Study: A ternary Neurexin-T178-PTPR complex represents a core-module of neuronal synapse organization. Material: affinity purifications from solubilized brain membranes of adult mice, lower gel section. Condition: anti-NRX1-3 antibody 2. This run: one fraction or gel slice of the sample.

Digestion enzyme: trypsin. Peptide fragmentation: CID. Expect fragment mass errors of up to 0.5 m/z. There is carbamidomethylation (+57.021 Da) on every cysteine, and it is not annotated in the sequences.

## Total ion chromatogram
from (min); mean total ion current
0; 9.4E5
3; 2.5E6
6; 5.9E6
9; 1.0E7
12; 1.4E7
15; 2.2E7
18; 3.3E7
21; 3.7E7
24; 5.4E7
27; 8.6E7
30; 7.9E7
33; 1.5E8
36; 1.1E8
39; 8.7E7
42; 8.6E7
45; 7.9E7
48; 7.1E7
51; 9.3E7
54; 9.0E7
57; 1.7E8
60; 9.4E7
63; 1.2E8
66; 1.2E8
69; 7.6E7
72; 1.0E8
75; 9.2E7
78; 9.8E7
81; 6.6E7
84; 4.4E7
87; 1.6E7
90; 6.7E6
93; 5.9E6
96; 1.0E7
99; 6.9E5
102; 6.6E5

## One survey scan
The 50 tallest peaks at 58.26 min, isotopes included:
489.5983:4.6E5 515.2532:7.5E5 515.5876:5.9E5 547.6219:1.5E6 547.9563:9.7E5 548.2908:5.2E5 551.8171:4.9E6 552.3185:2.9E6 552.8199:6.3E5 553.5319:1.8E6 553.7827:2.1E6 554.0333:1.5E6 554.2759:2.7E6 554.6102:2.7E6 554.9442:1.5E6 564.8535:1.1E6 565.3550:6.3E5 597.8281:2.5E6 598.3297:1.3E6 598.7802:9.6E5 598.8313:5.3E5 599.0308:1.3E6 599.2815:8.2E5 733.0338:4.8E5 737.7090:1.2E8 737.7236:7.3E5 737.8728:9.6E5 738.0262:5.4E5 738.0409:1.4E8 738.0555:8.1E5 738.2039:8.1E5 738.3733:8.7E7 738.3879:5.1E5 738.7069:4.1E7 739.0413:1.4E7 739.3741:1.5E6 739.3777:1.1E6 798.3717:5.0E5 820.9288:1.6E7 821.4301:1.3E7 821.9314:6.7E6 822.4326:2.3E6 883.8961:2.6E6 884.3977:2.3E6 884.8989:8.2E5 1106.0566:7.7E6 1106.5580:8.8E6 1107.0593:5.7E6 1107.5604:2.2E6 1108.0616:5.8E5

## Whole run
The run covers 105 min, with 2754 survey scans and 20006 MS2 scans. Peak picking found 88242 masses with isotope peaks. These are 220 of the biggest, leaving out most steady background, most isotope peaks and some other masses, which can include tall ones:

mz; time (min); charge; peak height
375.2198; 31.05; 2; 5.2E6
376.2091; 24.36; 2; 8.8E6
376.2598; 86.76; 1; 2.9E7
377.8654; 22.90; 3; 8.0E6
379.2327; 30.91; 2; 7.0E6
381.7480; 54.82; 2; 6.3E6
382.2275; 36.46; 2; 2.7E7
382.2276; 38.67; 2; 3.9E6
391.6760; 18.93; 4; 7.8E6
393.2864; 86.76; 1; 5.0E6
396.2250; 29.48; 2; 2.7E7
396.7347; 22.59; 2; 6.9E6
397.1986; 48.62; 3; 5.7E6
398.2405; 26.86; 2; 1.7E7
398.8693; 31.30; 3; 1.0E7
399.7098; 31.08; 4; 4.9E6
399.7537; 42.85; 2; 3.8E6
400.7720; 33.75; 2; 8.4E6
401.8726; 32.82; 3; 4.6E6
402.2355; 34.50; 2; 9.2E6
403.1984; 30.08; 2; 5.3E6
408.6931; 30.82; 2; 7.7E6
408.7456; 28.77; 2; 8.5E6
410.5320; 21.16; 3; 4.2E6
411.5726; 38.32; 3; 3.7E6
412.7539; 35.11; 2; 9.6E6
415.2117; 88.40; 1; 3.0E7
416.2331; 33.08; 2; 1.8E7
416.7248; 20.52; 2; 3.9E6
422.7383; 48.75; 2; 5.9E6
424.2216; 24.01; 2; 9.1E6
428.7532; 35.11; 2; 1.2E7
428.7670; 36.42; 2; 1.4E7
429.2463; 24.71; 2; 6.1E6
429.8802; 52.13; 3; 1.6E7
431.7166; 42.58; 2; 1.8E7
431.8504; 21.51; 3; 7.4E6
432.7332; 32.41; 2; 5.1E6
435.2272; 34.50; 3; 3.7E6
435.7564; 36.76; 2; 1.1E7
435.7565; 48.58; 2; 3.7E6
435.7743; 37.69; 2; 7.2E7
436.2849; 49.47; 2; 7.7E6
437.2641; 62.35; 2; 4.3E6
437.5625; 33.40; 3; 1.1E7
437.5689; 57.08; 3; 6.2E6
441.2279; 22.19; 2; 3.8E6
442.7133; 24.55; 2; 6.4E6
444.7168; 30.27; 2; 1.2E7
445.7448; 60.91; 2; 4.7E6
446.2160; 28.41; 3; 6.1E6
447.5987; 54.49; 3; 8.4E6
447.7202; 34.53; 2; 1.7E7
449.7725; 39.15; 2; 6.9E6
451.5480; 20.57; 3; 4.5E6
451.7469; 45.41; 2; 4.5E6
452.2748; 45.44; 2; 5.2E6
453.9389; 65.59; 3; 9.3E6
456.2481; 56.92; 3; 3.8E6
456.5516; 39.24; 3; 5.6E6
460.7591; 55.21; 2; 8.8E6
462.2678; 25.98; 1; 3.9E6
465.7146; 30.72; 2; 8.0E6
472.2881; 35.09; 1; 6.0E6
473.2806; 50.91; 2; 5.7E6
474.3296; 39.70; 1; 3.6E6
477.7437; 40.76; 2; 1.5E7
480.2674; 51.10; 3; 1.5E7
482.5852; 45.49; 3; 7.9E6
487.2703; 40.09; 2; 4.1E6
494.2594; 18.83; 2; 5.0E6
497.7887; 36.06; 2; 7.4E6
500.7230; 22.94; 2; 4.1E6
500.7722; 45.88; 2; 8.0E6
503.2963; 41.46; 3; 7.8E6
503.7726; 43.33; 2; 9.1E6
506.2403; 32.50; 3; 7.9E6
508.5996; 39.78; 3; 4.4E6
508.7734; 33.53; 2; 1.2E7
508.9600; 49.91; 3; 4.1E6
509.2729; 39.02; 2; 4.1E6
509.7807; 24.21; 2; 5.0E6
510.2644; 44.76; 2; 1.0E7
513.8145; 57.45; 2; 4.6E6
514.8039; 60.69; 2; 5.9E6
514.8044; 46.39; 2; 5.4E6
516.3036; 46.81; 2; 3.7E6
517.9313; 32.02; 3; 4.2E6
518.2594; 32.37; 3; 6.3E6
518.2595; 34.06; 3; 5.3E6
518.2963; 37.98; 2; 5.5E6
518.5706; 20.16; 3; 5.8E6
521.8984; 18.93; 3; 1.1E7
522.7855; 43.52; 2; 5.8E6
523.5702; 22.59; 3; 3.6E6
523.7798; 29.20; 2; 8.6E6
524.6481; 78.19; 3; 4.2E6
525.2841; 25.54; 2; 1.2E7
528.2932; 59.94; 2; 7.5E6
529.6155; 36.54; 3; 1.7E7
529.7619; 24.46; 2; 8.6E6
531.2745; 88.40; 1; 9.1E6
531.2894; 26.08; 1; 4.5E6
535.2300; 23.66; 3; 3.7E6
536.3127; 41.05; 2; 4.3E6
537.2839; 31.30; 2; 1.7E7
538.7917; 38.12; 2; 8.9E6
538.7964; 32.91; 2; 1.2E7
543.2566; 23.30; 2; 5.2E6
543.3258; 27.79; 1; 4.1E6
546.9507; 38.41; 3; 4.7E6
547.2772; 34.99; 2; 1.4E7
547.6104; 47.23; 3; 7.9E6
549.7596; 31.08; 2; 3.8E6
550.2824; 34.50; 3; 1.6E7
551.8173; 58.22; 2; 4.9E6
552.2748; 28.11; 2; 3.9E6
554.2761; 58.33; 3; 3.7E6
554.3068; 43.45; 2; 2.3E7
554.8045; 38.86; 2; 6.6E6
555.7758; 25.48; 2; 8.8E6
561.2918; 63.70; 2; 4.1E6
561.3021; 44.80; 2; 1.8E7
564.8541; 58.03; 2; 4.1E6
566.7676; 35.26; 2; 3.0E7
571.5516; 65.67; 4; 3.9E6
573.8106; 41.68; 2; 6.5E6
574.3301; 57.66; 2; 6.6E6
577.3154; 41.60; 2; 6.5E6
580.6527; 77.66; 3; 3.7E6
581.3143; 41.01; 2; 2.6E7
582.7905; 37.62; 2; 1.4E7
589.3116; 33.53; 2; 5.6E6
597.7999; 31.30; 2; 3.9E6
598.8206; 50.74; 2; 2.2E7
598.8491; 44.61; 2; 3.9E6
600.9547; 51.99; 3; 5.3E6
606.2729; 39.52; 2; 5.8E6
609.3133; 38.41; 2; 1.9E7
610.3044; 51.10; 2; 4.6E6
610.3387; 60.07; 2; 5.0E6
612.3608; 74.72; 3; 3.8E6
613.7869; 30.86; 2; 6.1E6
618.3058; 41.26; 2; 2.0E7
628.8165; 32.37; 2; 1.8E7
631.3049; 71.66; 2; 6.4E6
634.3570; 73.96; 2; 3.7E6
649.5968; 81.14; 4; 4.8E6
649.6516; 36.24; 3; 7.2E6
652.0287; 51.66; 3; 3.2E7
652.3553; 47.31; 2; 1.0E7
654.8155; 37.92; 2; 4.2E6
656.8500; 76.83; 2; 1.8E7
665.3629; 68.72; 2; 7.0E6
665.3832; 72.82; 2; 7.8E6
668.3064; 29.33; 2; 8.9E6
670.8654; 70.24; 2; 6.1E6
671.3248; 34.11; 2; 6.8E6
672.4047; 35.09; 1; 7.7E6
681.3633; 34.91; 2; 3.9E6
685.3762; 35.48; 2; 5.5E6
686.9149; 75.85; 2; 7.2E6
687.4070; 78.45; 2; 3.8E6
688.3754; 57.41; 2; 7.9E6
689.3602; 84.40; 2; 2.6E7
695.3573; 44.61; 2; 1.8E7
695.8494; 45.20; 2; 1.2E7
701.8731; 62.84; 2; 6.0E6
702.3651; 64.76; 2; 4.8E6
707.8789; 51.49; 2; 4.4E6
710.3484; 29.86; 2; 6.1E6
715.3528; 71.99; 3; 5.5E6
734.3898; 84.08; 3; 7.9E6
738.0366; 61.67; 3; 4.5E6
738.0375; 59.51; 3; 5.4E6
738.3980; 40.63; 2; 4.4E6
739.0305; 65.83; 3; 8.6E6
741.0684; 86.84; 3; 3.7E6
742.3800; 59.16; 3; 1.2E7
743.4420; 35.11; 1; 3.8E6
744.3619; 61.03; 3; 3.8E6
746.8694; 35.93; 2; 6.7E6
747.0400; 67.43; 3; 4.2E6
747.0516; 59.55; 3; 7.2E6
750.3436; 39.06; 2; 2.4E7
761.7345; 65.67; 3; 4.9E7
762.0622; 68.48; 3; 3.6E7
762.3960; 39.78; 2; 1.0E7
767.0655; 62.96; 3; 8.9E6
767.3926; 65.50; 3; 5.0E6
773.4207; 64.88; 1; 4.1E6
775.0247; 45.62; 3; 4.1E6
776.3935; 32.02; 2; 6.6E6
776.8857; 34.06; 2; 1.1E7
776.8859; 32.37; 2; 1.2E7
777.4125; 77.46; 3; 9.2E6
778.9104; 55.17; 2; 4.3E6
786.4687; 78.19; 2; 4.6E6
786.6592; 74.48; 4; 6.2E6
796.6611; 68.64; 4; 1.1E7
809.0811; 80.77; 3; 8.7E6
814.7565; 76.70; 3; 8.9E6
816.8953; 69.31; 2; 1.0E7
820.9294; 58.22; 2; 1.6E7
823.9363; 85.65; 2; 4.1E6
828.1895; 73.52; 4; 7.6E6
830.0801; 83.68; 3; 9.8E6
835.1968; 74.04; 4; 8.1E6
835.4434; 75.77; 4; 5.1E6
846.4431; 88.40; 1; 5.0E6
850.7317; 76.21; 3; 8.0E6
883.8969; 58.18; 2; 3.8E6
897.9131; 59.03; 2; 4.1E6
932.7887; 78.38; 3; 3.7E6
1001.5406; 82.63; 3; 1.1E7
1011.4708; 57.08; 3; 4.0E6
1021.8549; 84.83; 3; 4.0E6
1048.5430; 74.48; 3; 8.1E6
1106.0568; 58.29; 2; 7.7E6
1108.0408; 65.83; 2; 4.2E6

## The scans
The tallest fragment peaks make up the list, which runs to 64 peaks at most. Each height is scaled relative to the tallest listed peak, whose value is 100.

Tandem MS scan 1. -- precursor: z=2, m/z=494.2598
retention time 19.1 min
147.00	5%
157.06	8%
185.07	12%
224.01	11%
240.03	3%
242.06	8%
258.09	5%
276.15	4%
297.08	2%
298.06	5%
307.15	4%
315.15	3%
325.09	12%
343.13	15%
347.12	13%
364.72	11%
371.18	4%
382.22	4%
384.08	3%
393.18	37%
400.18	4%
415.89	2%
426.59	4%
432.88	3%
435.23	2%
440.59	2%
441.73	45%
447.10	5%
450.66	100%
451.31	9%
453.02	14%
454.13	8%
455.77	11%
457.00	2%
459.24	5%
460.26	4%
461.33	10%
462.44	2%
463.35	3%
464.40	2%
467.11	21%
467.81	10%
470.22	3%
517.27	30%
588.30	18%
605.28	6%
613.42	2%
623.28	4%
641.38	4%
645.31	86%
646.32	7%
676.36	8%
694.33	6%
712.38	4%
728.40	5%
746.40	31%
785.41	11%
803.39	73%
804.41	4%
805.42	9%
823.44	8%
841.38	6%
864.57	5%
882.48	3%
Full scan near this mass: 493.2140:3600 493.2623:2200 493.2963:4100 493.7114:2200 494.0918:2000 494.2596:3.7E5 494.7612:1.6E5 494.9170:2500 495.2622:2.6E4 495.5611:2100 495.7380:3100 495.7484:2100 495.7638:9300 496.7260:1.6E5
Peak assignments: 147.00 [y1], 276.15 [y2], 347.12 [y3], 460.26 [y4], 517.27 [y5], 588.30 [y6], 645.31 [y7], 746.40 [y8], 803.39 [y9], 450.66 [y10(2+)], 185.07 [b2], 242.06 [b3], 343.13 [b4], 400.18 [b5], 641.38 [b8], 712.38 [b9], 841.38 [b10], 258.09 [y2-H2O], 728.40 [y8-H2O], 364.72 [y8-H2O(2+)], 785.41 [y9-H2O], 393.18 [y9-H2O(2+)], 882.48 [y10-H2O], 441.73 [y10-H2O(2+)], 224.01 [b3-H2O], 325.09 [b4-H2O], 382.22 [b5-H2O], 623.28 [b8-H2O], 694.33 [b9-H2O], 823.44 [b10-H2O], 157.06 [a2], 315.15 [a4], 646.32 [y7 isotope], 804.41 [y9 isotope]
Peptide: SPGTGAGLAEK - 99%
Protein: Gap junction beta-1 protein (Gjb1, P28230)

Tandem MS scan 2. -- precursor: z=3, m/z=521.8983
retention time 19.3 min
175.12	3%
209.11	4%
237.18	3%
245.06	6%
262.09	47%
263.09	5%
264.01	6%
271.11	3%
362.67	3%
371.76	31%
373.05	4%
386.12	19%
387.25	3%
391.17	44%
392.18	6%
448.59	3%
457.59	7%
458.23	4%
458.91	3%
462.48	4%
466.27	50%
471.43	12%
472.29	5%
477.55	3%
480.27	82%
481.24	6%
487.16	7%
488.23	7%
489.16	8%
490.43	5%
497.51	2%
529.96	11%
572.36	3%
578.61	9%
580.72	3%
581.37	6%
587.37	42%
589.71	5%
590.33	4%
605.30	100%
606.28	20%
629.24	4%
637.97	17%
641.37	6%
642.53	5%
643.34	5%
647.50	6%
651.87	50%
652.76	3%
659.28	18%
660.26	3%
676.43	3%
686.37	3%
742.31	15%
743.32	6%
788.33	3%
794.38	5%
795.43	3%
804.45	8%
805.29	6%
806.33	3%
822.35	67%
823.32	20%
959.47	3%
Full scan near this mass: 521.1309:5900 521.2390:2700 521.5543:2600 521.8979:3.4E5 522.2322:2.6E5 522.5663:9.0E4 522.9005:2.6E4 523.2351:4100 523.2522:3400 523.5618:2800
Peak assignments: 175.12 [y1], 262.09 [y2], 391.17 [y3], 605.30 [y5], 742.31 [y6], 371.76 [y6(2+)], 589.71 [y10(2+)], 271.11 [b2], 386.12 [b3], 572.36 [b5], 659.28 [b6], 822.35 [b7], 959.47 [b8], 480.27 [b8(2+)], 529.96 [b9(2+)], 587.37 [b10(2+)], 651.87 [b11(2+)], 245.06 [y2-NH3], 489.16 [y4-NH3], 471.43 [b8-H2O(2+)], 578.61 [b10-H2O(2+) or b10-NH3(2+)], 387.25 [b3 isotope], 392.18 [y3 isotope], 606.28 [y5 isotope], 660.26 [b6 isotope], 743.32 [y6 isotope], 823.32 [b7 isotope]
Peptide: NRDEGSYHVDESR - 99%
Protein: Neurexin-1 (Nrxn1, Q9CS84)

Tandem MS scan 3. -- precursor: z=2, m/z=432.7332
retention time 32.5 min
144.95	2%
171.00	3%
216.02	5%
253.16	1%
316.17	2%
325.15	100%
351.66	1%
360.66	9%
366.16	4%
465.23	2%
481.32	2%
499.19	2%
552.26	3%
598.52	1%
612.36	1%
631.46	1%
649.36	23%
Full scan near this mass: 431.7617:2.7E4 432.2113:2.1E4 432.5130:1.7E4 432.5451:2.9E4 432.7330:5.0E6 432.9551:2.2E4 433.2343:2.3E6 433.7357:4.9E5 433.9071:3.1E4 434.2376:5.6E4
Peak assignments: 253.16 [y2], 366.16 [y3], 465.23 [y4], 552.26 [y5], 649.36 [y6], 325.15 [y6(2+)], 360.66 [y7(2+)], 144.95 [b2], 216.02 [b3], 499.19 [b6], 612.36 [b7], 316.17 [y6-H2O(2+)]
Peptide: SGAPSVLPH - 99%
Protein: Calcium/calmodulin-dependent protein kinase type II subunit alpha (Camk2a, P11798)

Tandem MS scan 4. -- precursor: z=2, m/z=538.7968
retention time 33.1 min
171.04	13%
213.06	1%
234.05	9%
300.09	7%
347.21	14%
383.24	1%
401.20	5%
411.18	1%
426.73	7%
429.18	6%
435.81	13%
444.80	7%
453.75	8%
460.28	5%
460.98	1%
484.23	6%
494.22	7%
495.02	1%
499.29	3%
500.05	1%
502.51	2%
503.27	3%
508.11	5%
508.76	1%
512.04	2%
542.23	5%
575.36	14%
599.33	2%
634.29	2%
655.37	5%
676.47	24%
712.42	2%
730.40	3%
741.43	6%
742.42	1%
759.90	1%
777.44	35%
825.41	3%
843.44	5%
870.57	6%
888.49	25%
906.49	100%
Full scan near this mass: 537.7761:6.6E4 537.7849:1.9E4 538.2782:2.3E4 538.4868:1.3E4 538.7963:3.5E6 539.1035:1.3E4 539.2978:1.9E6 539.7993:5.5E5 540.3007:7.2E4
Peak assignments: 234.05 [y2], 347.21 [y3], 460.28 [y4], 575.36 [y5], 676.47 [y6], 777.44 [y7], 906.49 [y8], 453.75 [y8(2+)], 503.27 [y9(2+)], 171.04 [b2], 300.09 [b3], 401.20 [b4], 730.40 [b7], 843.44 [b8], 888.49 [y8-H2O], 494.22 [y9-H2O(2+)], 383.24 [b4-H2O], 484.23 [b5-H2O], 599.33 [b6-H2O], 825.41 [b8-H2O]
Peptide: AVETTDIISK - 99%
Protein: Serine/threonine-protein phosphatase PGAM5, mitochondrial (Pgam5, Q8BX10)

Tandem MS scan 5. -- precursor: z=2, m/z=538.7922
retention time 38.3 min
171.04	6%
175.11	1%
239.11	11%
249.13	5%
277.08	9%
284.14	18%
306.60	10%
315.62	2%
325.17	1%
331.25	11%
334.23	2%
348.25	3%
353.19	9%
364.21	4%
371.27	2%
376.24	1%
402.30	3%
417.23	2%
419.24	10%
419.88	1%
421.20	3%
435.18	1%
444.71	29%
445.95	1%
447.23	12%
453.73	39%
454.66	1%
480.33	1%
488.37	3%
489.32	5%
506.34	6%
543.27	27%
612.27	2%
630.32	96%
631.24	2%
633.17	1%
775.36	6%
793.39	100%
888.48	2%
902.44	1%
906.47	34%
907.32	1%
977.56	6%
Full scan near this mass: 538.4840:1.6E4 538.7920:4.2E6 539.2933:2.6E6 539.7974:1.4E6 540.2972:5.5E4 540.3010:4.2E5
Peak assignments: 175.11 [y1], 331.25 [y3], 543.27 [y5], 630.32 [y6], 793.39 [y7], 906.47 [y8], 453.73 [y8(2+)], 977.56 [y9], 489.32 [y9(2+)], 171.04 [b2], 284.14 [b3], 447.23 [b4], 902.44 [b9], 612.27 [y6-H2O], 306.60 [y6-H2O(2+)], 888.48 [y8-H2O], 444.71 [y8-H2O(2+)], 419.24 [a4], 506.34 [a5], 907.32 [y8 isotope]
Peptide: VAIYSPDGVR - 99%
Protein: Calcium uniporter protein, mitochondrial (Mcu, Q3UMR5)

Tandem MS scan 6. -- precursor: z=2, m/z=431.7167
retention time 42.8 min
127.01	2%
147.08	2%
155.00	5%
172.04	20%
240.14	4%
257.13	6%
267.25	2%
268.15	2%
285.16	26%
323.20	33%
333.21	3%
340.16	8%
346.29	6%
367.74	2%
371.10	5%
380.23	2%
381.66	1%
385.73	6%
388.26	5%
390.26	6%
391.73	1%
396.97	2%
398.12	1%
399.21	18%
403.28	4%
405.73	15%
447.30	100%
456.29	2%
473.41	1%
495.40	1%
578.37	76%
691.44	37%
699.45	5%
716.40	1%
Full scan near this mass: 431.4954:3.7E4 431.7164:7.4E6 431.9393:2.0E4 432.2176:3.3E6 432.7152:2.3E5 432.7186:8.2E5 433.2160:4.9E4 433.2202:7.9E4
Peak assignments: 147.08 [y1], 333.21 [y2], 390.26 [y3], 447.30 [y4], 578.37 [y5], 691.44 [y6], 346.29 [y6(2+)], 403.28 [y7(2+)], 172.04 [b2], 285.16 [b3], 155.00 [b2-NH3], 399.21 [b4-NH3], 699.45 [b7-NH3], 257.13 [a3], 388.26 [a4]
Peptide: GNLMGGWK - 99%
Protein: Cerebellin-1 (Cbln1, Q9R171) (or a close relative)

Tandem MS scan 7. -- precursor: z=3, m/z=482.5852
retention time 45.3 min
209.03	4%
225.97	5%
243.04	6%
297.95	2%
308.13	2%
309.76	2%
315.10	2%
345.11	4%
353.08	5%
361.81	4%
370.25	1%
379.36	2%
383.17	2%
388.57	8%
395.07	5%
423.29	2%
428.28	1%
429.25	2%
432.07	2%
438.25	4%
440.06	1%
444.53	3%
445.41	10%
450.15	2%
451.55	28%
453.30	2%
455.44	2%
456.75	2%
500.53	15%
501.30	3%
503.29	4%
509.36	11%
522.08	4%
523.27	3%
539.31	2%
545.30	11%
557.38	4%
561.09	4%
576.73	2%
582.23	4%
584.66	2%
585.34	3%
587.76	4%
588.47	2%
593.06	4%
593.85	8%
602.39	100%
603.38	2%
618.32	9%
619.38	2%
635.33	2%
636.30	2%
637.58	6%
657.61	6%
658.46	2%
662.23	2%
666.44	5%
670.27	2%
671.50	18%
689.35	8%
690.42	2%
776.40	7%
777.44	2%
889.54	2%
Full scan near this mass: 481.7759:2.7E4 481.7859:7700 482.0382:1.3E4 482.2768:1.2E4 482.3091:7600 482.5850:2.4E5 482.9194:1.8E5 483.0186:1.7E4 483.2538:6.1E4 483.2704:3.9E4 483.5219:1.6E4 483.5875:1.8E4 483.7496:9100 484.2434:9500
Peak assignments: 503.29 [y4], 618.32 [y5], 689.35 [y6], 776.40 [y7], 889.54 [y8], 445.41 [y8(2+)], 509.36 [y9(2+)], 602.39 [y10(2+)], 666.44 [y11(2+)], 243.04 [b2], 670.27 [b5], 500.53 [y9-H2O(2+)], 619.38 [y5 isotope], 690.42 [y6 isotope], 777.44 [y7 isotope]
Peptide: NQWQLSADDLKK - 99%
Protein: 2',3'-cyclic-nucleotide 3'-phosphodiesterase (Cnp, P16330)

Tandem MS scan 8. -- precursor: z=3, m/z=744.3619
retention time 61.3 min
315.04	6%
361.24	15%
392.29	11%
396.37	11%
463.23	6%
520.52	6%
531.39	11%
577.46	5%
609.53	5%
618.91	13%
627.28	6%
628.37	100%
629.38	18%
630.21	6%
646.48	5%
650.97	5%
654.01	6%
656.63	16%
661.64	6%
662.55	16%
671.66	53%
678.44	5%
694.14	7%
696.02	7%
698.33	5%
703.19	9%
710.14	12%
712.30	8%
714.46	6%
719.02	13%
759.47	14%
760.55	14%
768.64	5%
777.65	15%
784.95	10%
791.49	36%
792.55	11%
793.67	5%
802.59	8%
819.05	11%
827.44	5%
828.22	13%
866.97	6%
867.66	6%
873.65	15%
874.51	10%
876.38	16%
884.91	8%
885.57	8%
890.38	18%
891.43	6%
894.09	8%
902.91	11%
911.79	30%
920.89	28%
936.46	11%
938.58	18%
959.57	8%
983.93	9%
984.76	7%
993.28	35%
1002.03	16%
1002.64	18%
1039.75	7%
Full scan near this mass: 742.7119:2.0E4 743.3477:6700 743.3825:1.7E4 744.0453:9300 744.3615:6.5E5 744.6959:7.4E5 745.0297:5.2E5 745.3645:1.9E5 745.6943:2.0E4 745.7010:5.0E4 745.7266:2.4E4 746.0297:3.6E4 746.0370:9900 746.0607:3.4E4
Peak assignments: 361.24 [y3], 531.39 [y5], 628.37 [y6], 791.49 [y7], 396.37 [y7(2+)], 938.58 [y8], 671.66 [y13(2+)], 777.65 [y15(2+)], 828.22 [y16(2+)], 884.91 [y17(2+)], 1002.03 [y19(2+)], 392.29 [b3], 463.23 [b4], 577.46 [b5], 678.44 [b6], 802.59 [b15(2+)], 618.91 [y12-H2O(2+)], 662.55 [y13-H2O(2+)], 719.02 [y14-H2O(2+)], 819.05 [y16-H2O(2+)], 993.28 [y19-H2O(2+)], 759.47 [b7-H2O], 959.57 [b9-H2O], 629.38 [y6 isotope], 792.55 [y7 isotope]
Peptide: DLYANTVLSGGTTM[+15.9949]YPGIADR - 50%; DLYANTVLSGGTTM[+15.9949]YPGLADR - 50%
The I/L forms fit the peaks equally well.
Protein: Actin, cytoplasmic 2 (Actg1, P63260) (or a close relative)

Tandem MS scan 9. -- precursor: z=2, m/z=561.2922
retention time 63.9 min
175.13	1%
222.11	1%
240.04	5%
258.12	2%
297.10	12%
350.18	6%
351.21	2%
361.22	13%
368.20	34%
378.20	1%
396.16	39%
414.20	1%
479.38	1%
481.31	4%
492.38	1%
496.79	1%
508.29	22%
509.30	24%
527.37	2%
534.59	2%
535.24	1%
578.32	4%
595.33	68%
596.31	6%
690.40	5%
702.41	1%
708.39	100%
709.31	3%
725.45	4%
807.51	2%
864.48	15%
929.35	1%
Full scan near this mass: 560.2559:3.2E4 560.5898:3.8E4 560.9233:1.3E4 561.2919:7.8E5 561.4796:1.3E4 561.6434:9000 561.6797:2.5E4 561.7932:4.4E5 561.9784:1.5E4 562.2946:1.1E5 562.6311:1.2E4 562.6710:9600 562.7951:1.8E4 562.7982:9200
Peak assignments: 175.13 [y1], 361.22 [y2], 508.29 [y3], 595.33 [y4], 708.39 [y5], 807.51 [y6], 864.48 [y7], 258.12 [b2], 414.20 [b4], 527.37 [b5], 578.32 [y4-NH3], 690.40 [y5-H2O], 240.04 [b2-H2O], 297.10 [b3-H2O], 396.16 [b4-H2O], 509.30 [b5-H2O], 709.31 [y5 isotope]
Peptide: EQGVLSFWR - 99%
Protein: ADP/ATP translocase 2 (Slc25a5, P51881)

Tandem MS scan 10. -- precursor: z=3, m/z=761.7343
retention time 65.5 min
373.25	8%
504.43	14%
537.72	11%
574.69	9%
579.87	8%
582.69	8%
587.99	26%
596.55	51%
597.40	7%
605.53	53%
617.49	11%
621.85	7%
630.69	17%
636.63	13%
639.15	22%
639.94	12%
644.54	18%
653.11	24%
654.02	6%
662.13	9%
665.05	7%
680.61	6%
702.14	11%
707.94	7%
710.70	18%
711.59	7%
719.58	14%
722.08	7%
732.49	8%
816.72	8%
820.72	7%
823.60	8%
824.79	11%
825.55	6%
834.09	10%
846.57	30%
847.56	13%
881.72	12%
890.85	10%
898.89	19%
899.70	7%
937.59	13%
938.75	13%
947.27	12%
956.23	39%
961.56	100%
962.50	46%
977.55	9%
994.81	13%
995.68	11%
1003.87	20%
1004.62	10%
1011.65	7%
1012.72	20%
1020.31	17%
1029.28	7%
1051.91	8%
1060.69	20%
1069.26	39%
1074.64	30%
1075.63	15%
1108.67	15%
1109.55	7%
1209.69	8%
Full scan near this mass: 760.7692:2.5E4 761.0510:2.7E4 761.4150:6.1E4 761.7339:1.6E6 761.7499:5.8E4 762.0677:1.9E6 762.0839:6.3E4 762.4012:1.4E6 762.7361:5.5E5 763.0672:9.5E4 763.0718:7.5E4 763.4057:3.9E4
Peak assignments: 373.25 [y3], 504.43 [y4], 617.49 [y5], 732.49 [y6], 846.57 [y7], 961.56 [y8], 1074.64 [y9], 1029.28 [y18(2+)], 823.60 [b7], 937.59 [b8], 1108.67 [b10], 1209.69 [b11], 605.53 [b11(2+)], 662.13 [b12(2+)], 719.58 [b13(2+)], 834.09 [b15(2+)], 890.85 [b16(2+)], 956.23 [b17(2+)], 1012.72 [b18(2+)], 1069.26 [b19(2+)], 665.05 [y12-H2O(2+)], 722.08 [y13-H2O(2+)], 977.55 [b9-NH3], 596.55 [b11-H2O(2+)], 881.72 [b16-H2O(2+)], 947.27 [b17-H2O(2+)], 653.11 [b12-H2O(2+) or y17(3+)], 847.56 [y7 isotope], 962.50 [y8 isotope], 1075.63 [y9 isotope], 1109.55 [b10 isotope]
Peptide: IITHPNFNGNTLDNDIMLIK - 99%
Protein: Trypsin (P00761, Sus scrofa), a common contaminant

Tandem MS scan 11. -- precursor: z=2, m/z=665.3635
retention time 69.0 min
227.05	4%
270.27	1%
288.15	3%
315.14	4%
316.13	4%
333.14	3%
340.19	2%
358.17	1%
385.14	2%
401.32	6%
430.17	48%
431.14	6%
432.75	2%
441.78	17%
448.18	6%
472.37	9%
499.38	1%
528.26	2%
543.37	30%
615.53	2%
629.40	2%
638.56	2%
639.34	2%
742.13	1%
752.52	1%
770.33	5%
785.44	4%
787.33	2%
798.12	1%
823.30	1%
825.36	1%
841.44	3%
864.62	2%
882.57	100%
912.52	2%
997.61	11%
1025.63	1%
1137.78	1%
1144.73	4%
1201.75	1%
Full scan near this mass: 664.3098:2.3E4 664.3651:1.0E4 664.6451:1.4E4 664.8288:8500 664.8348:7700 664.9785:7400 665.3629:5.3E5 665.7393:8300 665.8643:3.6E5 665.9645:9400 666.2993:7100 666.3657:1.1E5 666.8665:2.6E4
Peak assignments: 288.15 [y2], 401.32 [y3], 472.37 [y4], 543.37 [y5], 785.44 [y7], 882.57 [y8], 441.78 [y8(2+)], 997.61 [y9], 1144.73 [y10], 333.14 [b3], 448.18 [b4], 787.33 [b7], 864.62 [y8-H2O], 432.75 [y8-H2O(2+)], 315.14 [b3-H2O], 430.17 [b4-H2O], 528.26 [b5-NH3], 770.33 [b7-NH3], 841.44 [b8-NH3]
Peptide: QGFDPEIAALIR - 99%
Protein: Transmembrane protein 178B (Tmem178b, A0A5F8MQ13)

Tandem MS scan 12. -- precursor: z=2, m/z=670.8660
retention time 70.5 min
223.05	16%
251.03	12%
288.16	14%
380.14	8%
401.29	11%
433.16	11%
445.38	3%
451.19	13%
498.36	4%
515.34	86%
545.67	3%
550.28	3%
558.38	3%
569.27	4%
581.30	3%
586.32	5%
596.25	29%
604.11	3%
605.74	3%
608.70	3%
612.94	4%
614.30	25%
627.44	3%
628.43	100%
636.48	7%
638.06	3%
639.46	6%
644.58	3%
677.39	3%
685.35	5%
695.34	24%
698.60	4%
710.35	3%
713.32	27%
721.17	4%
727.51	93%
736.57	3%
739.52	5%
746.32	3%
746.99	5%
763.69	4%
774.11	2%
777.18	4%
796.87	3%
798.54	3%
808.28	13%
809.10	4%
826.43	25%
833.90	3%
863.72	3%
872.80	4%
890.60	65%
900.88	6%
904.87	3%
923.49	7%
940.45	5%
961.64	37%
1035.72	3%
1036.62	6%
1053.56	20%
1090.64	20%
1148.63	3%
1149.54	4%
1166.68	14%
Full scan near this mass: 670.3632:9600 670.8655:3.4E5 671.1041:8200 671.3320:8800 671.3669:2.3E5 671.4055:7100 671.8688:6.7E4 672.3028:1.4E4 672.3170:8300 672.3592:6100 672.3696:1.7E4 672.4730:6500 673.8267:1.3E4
Peak assignments: 288.16 [y2], 401.29 [y3], 515.34 [y4], 628.43 [y5], 727.51 [y6], 890.60 [y7], 961.64 [y8], 1090.64 [y9], 627.44 [y10(2+)], 251.03 [b2], 380.14 [b3], 451.19 [b4], 614.30 [b5], 713.32 [b6], 826.43 [b7], 940.45 [b8], 1053.56 [b9], 1166.68 [b10], 498.36 [y4-NH3], 433.16 [b4-H2O], 596.25 [b5-H2O], 695.34 [b6-H2O], 808.28 [b7-H2O], 923.49 [b8-NH3], 1148.63 [b10-H2O], 1149.54 [b10-NH3], 223.05 [a2], 685.35 [a6], 809.10 [b7-H2O isotope]
Peptide: SYEAYVLNIIR - 99%
Protein: Sodium/potassium-transporting ATPase subunit beta-1 (Atp1b1, P14094)

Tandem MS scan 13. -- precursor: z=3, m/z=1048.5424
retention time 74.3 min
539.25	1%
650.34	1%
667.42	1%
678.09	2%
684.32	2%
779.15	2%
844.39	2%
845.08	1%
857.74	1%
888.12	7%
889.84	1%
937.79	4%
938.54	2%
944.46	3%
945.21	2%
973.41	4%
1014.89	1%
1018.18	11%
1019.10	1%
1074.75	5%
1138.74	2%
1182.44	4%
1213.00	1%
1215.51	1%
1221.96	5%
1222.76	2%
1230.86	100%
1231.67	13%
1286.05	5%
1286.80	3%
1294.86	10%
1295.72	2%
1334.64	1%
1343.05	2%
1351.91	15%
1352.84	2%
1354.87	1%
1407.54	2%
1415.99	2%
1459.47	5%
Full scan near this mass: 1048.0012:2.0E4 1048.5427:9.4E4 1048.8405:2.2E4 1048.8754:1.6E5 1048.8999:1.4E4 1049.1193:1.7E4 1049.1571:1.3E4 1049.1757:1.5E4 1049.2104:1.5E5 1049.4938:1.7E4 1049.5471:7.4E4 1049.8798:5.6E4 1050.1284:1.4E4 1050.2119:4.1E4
Peak assignments: 779.15 [y13(2+)], 888.12 [y15(2+)], 1018.18 [y17(2+)], 1074.75 [y18(2+)], 1182.44 [y20(2+)], 1230.86 [y21(2+)], 1294.86 [y22(2+)], 1351.91 [y23(2+)], 1459.47 [y25(2+)], 973.41 [y25(3+)]
Peptide: LLSQNQPSQIFLSMSDNFRPVQPLNNR - 99%
Protein: Carbonic anhydrase-related protein 10 (Ca10, P61215)

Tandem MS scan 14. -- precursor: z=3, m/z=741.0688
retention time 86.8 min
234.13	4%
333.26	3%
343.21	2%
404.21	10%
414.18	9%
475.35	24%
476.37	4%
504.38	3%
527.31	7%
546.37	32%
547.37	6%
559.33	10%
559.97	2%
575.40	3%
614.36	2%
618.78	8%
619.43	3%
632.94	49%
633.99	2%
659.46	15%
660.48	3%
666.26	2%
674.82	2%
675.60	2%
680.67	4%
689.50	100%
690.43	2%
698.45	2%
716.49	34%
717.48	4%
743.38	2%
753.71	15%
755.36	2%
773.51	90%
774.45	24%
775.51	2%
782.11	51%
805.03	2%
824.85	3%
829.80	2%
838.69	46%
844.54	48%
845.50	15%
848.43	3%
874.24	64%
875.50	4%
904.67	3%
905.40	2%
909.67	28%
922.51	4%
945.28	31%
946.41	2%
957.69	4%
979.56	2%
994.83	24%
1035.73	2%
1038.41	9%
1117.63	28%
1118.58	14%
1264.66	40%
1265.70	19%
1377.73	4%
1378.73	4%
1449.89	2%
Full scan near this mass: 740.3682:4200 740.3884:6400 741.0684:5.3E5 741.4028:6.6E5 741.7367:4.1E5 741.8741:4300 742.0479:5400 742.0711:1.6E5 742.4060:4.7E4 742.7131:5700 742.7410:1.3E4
Peak assignments: 234.13 [y2], 333.26 [y3], 404.21 [y4], 475.35 [y5], 546.37 [y6], 659.46 [y7], 716.49 [y8], 773.51 [y9], 844.54 [y10], 957.69 [y11], 904.67 [y18(2+)], 343.21 [b3], 414.18 [b4], 527.31 [b5], 614.36 [b6], 1117.63 [b10], 559.33 [b10(2+)], 1264.66 [b11], 632.94 [b11(2+)], 1377.73 [b12], 689.50 [b12(2+)], 753.71 [b14(2+)], 782.11 [b15(2+)], 838.69 [b16(2+)], 874.24 [b17(2+)], 909.67 [b18(2+)], 945.28 [b19(2+)], 994.83 [b20(2+)], 1038.41 [b21(2+)], 476.37 [y5 isotope], 547.37 [y6 isotope], 660.48 [y7 isotope], 717.48 [y8 isotope], 774.45 [y9 isotope], 845.50 [y10 isotope], 1118.58 [b10 isotope], 1265.70 [b11 isotope], 1378.73 [b12 isotope]
Peptide: [+42.0106]-GDQALSFLKDFLAGGIAAAVSK - 99%
Protein: ADP/ATP translocase 1 (Slc25a4, P48962)

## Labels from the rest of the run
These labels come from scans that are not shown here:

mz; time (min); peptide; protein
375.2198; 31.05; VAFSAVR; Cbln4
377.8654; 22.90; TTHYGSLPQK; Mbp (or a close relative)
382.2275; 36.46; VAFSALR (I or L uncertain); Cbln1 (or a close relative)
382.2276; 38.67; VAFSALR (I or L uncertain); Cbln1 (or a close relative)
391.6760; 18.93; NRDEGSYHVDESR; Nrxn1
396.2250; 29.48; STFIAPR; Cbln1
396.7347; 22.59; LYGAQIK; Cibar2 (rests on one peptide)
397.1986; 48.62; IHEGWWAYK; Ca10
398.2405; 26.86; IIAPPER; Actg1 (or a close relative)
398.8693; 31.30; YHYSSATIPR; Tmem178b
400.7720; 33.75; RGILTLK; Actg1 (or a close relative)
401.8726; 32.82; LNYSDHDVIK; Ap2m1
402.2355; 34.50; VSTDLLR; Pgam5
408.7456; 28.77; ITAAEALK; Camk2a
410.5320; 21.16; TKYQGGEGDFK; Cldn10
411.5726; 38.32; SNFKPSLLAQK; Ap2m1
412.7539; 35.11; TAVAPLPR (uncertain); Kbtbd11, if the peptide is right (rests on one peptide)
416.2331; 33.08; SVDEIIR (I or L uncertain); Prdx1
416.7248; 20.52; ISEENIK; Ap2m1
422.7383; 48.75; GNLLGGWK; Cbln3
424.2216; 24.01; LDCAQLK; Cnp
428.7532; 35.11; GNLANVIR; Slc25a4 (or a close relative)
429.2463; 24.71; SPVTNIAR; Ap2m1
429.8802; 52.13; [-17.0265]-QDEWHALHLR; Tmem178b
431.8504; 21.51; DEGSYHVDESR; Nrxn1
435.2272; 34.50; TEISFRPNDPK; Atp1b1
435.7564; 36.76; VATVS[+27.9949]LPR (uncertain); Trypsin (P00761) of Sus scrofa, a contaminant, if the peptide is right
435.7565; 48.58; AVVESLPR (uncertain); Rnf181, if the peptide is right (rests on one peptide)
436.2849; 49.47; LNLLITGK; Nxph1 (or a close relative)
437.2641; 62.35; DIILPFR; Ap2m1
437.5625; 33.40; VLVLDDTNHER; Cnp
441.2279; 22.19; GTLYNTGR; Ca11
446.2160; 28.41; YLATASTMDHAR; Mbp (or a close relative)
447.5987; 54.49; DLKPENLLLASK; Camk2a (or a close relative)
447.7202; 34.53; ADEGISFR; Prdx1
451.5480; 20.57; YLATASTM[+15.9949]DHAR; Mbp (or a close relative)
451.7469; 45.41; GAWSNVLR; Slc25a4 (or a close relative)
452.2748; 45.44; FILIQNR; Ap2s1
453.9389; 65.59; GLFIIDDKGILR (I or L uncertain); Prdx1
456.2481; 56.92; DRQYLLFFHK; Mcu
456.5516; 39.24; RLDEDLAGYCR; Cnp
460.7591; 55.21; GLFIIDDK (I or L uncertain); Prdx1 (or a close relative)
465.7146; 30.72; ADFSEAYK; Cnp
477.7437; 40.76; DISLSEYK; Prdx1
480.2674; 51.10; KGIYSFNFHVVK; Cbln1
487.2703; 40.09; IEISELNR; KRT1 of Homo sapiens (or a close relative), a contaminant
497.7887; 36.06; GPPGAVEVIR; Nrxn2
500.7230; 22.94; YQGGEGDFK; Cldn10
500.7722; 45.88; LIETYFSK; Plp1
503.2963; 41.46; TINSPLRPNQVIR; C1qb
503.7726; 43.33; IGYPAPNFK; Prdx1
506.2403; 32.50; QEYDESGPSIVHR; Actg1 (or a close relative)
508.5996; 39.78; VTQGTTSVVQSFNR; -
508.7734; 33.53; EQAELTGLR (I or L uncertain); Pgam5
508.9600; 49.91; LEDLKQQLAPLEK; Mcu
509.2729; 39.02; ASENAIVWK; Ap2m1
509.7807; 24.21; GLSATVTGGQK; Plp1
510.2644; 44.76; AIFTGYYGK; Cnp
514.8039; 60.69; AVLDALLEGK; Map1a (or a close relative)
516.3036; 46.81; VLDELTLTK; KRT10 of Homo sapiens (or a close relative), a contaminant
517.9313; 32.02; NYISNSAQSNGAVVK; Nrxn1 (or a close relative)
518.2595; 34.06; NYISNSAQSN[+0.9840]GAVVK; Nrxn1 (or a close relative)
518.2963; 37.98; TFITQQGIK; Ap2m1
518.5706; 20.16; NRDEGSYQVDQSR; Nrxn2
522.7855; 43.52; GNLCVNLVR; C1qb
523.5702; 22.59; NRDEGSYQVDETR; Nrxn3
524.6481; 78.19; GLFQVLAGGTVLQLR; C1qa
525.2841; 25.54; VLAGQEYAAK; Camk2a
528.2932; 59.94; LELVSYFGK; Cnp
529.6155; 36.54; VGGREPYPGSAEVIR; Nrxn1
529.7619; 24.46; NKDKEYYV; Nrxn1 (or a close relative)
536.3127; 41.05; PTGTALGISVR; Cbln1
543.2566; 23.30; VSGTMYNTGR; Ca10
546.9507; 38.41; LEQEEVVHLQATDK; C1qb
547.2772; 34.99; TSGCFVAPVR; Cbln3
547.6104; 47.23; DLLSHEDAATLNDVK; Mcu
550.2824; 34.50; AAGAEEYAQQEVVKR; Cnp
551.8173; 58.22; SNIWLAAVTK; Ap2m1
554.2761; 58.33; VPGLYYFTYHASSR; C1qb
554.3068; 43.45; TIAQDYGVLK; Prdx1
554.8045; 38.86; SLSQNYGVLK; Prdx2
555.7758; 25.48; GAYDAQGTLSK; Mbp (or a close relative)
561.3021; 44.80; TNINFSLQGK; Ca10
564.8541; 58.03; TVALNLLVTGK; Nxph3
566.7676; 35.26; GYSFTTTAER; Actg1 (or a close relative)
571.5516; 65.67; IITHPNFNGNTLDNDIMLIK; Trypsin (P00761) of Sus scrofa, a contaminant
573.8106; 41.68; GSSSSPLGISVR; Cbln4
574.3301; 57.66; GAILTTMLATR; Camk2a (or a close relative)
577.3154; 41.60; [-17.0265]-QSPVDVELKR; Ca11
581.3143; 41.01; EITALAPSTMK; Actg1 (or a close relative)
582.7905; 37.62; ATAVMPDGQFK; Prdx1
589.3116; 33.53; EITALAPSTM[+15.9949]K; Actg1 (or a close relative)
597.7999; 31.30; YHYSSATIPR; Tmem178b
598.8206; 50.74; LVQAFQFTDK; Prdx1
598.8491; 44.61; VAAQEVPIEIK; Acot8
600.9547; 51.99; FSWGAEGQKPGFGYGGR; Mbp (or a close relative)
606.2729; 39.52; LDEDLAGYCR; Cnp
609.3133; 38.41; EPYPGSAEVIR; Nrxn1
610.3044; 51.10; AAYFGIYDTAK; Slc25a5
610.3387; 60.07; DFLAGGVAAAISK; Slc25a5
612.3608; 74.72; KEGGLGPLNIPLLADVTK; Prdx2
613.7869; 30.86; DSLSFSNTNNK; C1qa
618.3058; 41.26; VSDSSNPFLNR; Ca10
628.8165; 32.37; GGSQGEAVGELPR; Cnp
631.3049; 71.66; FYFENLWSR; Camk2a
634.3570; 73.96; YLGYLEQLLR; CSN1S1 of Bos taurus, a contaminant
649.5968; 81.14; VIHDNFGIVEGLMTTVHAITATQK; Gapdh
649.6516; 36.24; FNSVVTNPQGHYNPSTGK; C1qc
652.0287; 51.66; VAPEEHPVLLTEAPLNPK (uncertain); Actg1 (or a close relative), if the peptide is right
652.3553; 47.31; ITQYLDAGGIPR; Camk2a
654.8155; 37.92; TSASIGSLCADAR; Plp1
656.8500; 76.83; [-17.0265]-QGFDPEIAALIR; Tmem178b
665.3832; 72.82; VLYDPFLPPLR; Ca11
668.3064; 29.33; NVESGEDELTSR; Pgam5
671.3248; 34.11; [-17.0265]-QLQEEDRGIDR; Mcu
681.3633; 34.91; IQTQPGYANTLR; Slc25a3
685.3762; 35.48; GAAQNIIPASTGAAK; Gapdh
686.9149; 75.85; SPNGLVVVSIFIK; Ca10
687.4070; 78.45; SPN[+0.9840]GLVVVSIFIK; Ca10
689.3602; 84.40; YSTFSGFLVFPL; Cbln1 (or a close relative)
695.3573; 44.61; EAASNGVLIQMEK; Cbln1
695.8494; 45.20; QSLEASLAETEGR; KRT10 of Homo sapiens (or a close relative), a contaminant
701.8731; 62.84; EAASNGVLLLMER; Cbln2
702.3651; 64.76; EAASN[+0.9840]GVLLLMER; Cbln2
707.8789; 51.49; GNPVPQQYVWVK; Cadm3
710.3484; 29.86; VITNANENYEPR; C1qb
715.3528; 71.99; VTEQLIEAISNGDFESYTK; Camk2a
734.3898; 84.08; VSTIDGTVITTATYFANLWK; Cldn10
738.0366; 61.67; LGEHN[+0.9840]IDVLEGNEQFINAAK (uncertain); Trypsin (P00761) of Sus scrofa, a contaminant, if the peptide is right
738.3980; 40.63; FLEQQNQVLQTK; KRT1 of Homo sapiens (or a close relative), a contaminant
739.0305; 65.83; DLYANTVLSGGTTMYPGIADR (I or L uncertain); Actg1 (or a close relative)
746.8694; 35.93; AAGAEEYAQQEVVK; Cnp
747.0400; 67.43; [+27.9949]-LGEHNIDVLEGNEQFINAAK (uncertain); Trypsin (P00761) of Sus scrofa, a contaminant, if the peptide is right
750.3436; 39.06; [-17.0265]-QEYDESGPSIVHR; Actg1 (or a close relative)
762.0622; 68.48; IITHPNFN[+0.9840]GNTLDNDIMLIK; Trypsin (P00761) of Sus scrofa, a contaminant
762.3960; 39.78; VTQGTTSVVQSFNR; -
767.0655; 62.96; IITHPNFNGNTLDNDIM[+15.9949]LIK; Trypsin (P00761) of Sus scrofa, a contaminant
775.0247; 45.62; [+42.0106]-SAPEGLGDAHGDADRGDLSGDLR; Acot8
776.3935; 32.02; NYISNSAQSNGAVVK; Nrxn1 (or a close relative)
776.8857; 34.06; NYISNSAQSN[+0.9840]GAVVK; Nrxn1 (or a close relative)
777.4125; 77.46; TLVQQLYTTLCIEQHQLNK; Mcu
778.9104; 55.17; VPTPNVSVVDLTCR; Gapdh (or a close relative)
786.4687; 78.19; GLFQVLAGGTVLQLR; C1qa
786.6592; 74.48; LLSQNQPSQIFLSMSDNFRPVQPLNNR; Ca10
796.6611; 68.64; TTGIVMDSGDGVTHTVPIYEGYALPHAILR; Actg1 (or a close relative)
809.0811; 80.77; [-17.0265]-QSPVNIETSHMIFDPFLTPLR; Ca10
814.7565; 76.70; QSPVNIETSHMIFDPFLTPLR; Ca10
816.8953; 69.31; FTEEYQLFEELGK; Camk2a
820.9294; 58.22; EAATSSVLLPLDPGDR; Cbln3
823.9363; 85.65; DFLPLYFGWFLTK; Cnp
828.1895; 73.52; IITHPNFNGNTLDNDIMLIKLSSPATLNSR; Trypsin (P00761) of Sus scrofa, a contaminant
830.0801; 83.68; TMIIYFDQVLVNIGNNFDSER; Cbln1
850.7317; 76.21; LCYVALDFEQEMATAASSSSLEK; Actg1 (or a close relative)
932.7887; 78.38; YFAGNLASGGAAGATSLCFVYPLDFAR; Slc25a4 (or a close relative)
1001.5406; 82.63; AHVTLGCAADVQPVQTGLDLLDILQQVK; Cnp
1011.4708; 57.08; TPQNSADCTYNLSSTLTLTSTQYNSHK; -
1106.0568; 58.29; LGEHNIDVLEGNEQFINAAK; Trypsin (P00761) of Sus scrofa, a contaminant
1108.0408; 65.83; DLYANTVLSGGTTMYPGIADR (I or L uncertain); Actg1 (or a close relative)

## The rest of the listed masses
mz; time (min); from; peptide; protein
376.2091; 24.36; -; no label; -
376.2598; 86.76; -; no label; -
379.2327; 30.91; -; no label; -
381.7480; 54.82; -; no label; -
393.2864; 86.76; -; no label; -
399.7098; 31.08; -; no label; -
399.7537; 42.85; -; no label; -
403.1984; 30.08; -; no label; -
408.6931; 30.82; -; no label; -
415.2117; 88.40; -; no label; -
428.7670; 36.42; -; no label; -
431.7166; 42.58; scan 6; GNLMGGWK; Cbln1 (or a close relative)
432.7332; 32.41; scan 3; SGAPSVLPH; Camk2a
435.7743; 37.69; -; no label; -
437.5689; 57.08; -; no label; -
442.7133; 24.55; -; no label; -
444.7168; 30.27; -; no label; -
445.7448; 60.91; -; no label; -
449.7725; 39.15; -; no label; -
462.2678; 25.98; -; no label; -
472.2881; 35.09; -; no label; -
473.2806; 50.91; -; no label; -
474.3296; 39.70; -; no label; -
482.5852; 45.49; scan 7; NQWQLSADDLKK; Cnp
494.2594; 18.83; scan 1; SPGTGAGLAEK; Gjb1
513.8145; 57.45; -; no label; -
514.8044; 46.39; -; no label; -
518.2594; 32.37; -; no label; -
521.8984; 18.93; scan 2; NRDEGSYHVDESR; Nrxn1
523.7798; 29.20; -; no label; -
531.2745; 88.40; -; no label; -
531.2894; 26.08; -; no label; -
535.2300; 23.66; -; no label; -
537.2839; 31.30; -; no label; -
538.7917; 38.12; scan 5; VAIYSPDGVR; Mcu
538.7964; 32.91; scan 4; AVETTDIISK; Pgam5
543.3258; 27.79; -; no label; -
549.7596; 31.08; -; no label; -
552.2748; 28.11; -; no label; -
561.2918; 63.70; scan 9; EQGVLSFWR; Slc25a5
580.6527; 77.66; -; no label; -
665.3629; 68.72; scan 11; QGFDPEIAALIR; Tmem178b
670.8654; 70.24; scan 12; SYEAYVLNIIR; Atp1b1
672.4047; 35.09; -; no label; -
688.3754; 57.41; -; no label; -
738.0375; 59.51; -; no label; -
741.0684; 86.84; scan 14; [+42.0106]-GDQALSFLKDFLAGGIAAAVSK; Slc25a4
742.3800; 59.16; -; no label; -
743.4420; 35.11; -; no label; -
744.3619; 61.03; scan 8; DLYANTVLSGGTTM[+15.9949]YPGIADR (I or L uncertain); Actg1 (or a close relative)
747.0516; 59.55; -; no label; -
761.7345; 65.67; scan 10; IITHPNFNGNTLDNDIMLIK; Trypsin (P00761) of Sus scrofa, a contaminant
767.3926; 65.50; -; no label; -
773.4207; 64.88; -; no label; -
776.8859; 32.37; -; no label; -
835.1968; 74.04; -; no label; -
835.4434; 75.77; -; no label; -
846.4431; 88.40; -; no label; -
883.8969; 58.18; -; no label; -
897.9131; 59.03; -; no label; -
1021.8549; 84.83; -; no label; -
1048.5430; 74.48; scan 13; LLSQNQPSQIFLSMSDNFRPVQPLNNR; Ca10

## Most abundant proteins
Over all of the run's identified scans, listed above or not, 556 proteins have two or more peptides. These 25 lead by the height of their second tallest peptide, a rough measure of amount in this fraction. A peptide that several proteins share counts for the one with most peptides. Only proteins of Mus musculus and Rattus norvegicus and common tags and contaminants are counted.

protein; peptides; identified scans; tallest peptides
Trypsin (P00761, Sus scrofa), a common contaminant; 26; 289; 1.2E8 1.2E8 9.6E7
Actin, cytoplasmic 2 (Actg1, P63260); 48; 256; 3.2E7 3.0E7 2.6E7
Cerebellin-1 (Cbln1, Q9R171); 23; 185; 2.7E7 2.7E7 2.6E7
Peroxiredoxin-1 (Prdx1, P35700); 27; 123; 2.3E7 2.2E7 1.8E7
Carbonic anhydrase-related protein 10 (Ca10, P61215); 25; 156; 2.0E7 1.8E7 8.9E6
Neurexin-1 (Nrxn1, Q9CS84); 63; 336; 1.9E7 1.7E7 1.1E7
2',3'-cyclic-nucleotide 3'-phosphodiesterase (Cnp, P16330); 51; 193; 1.8E7 1.6E7 1.2E7
Transmembrane protein 178B (Tmem178b, A0A5F8MQ13); 12; 52; 1.8E7 1.6E7 1.0E7
Cerebellin-3 (Cbln3, Q9JHG0); 10; 32; 1.6E7 1.4E7 5.9E6
Isoform 4 of Myelin basic protein (Mbp, P04370-4) (or a close relative); 17; 74; 2.2E7 1.3E7 8.8E6
Serine/threonine-protein phosphatase PGAM5, mitochondrial (Pgam5, Q8BX10); 26; 102; 1.2E7 1.2E7 9.2E6
Calcium/calmodulin-dependent protein kinase type II subunit alpha (Camk2a, P11798); 34; 129; 1.2E7 1.0E7 1.0E7
Calcium uniporter protein, mitochondrial (Mcu, Q3UMR5); 29; 85; 9.2E6 8.9E6 7.9E6
ADP/ATP translocase 1 (Slc25a4, P48962); 33; 87; 1.2E7 8.1E6 7.5E6
Carbonic anhydrase-related protein 11 (Ca11, O70354); 16; 49; 7.8E6 6.5E6 3.8E6
Complement C1q subcomponent subunit B (C1qb, P14106); 9; 28; 7.8E6 6.1E6 5.8E6
Neurexin-2 (Nrxn2, E9Q7X7); 36; 75; 7.4E6 5.8E6 2.2E6
AP-2 complex subunit mu (Ap2m1, P84091); 31; 99; 6.1E6 5.5E6 4.9E6
Cerebellin-4 (Cbln4, Q8BME9); 11; 26; 6.5E6 5.2E6 1.4E6
Gap junction beta-1 protein (Gjb1, P28230); 16; 51; 1.1E7 5.0E6 3.5E6
Myelin proteolipid protein (Plp1, P60202); 8; 23; 8.0E6 5.0E6 4.2E6
Glyceraldehyde-3-phosphate dehydrogenase (Gapdh, P16858); 27; 77; 5.5E6 4.8E6 4.3E6
ADP/ATP translocase 2 (Slc25a5, P51881); 15; 32; 5.0E6 4.6E6 4.1E6
Complement C1q subcomponent subunit A (C1qa, P98086); 12; 32; 6.1E6 4.6E6 3.3E6
Keratin, type I cytoskeletal 10 (KRT10, P13645, Homo sapiens), a common contaminant; 37; 85; 1.2E7 4.4E6 3.7E6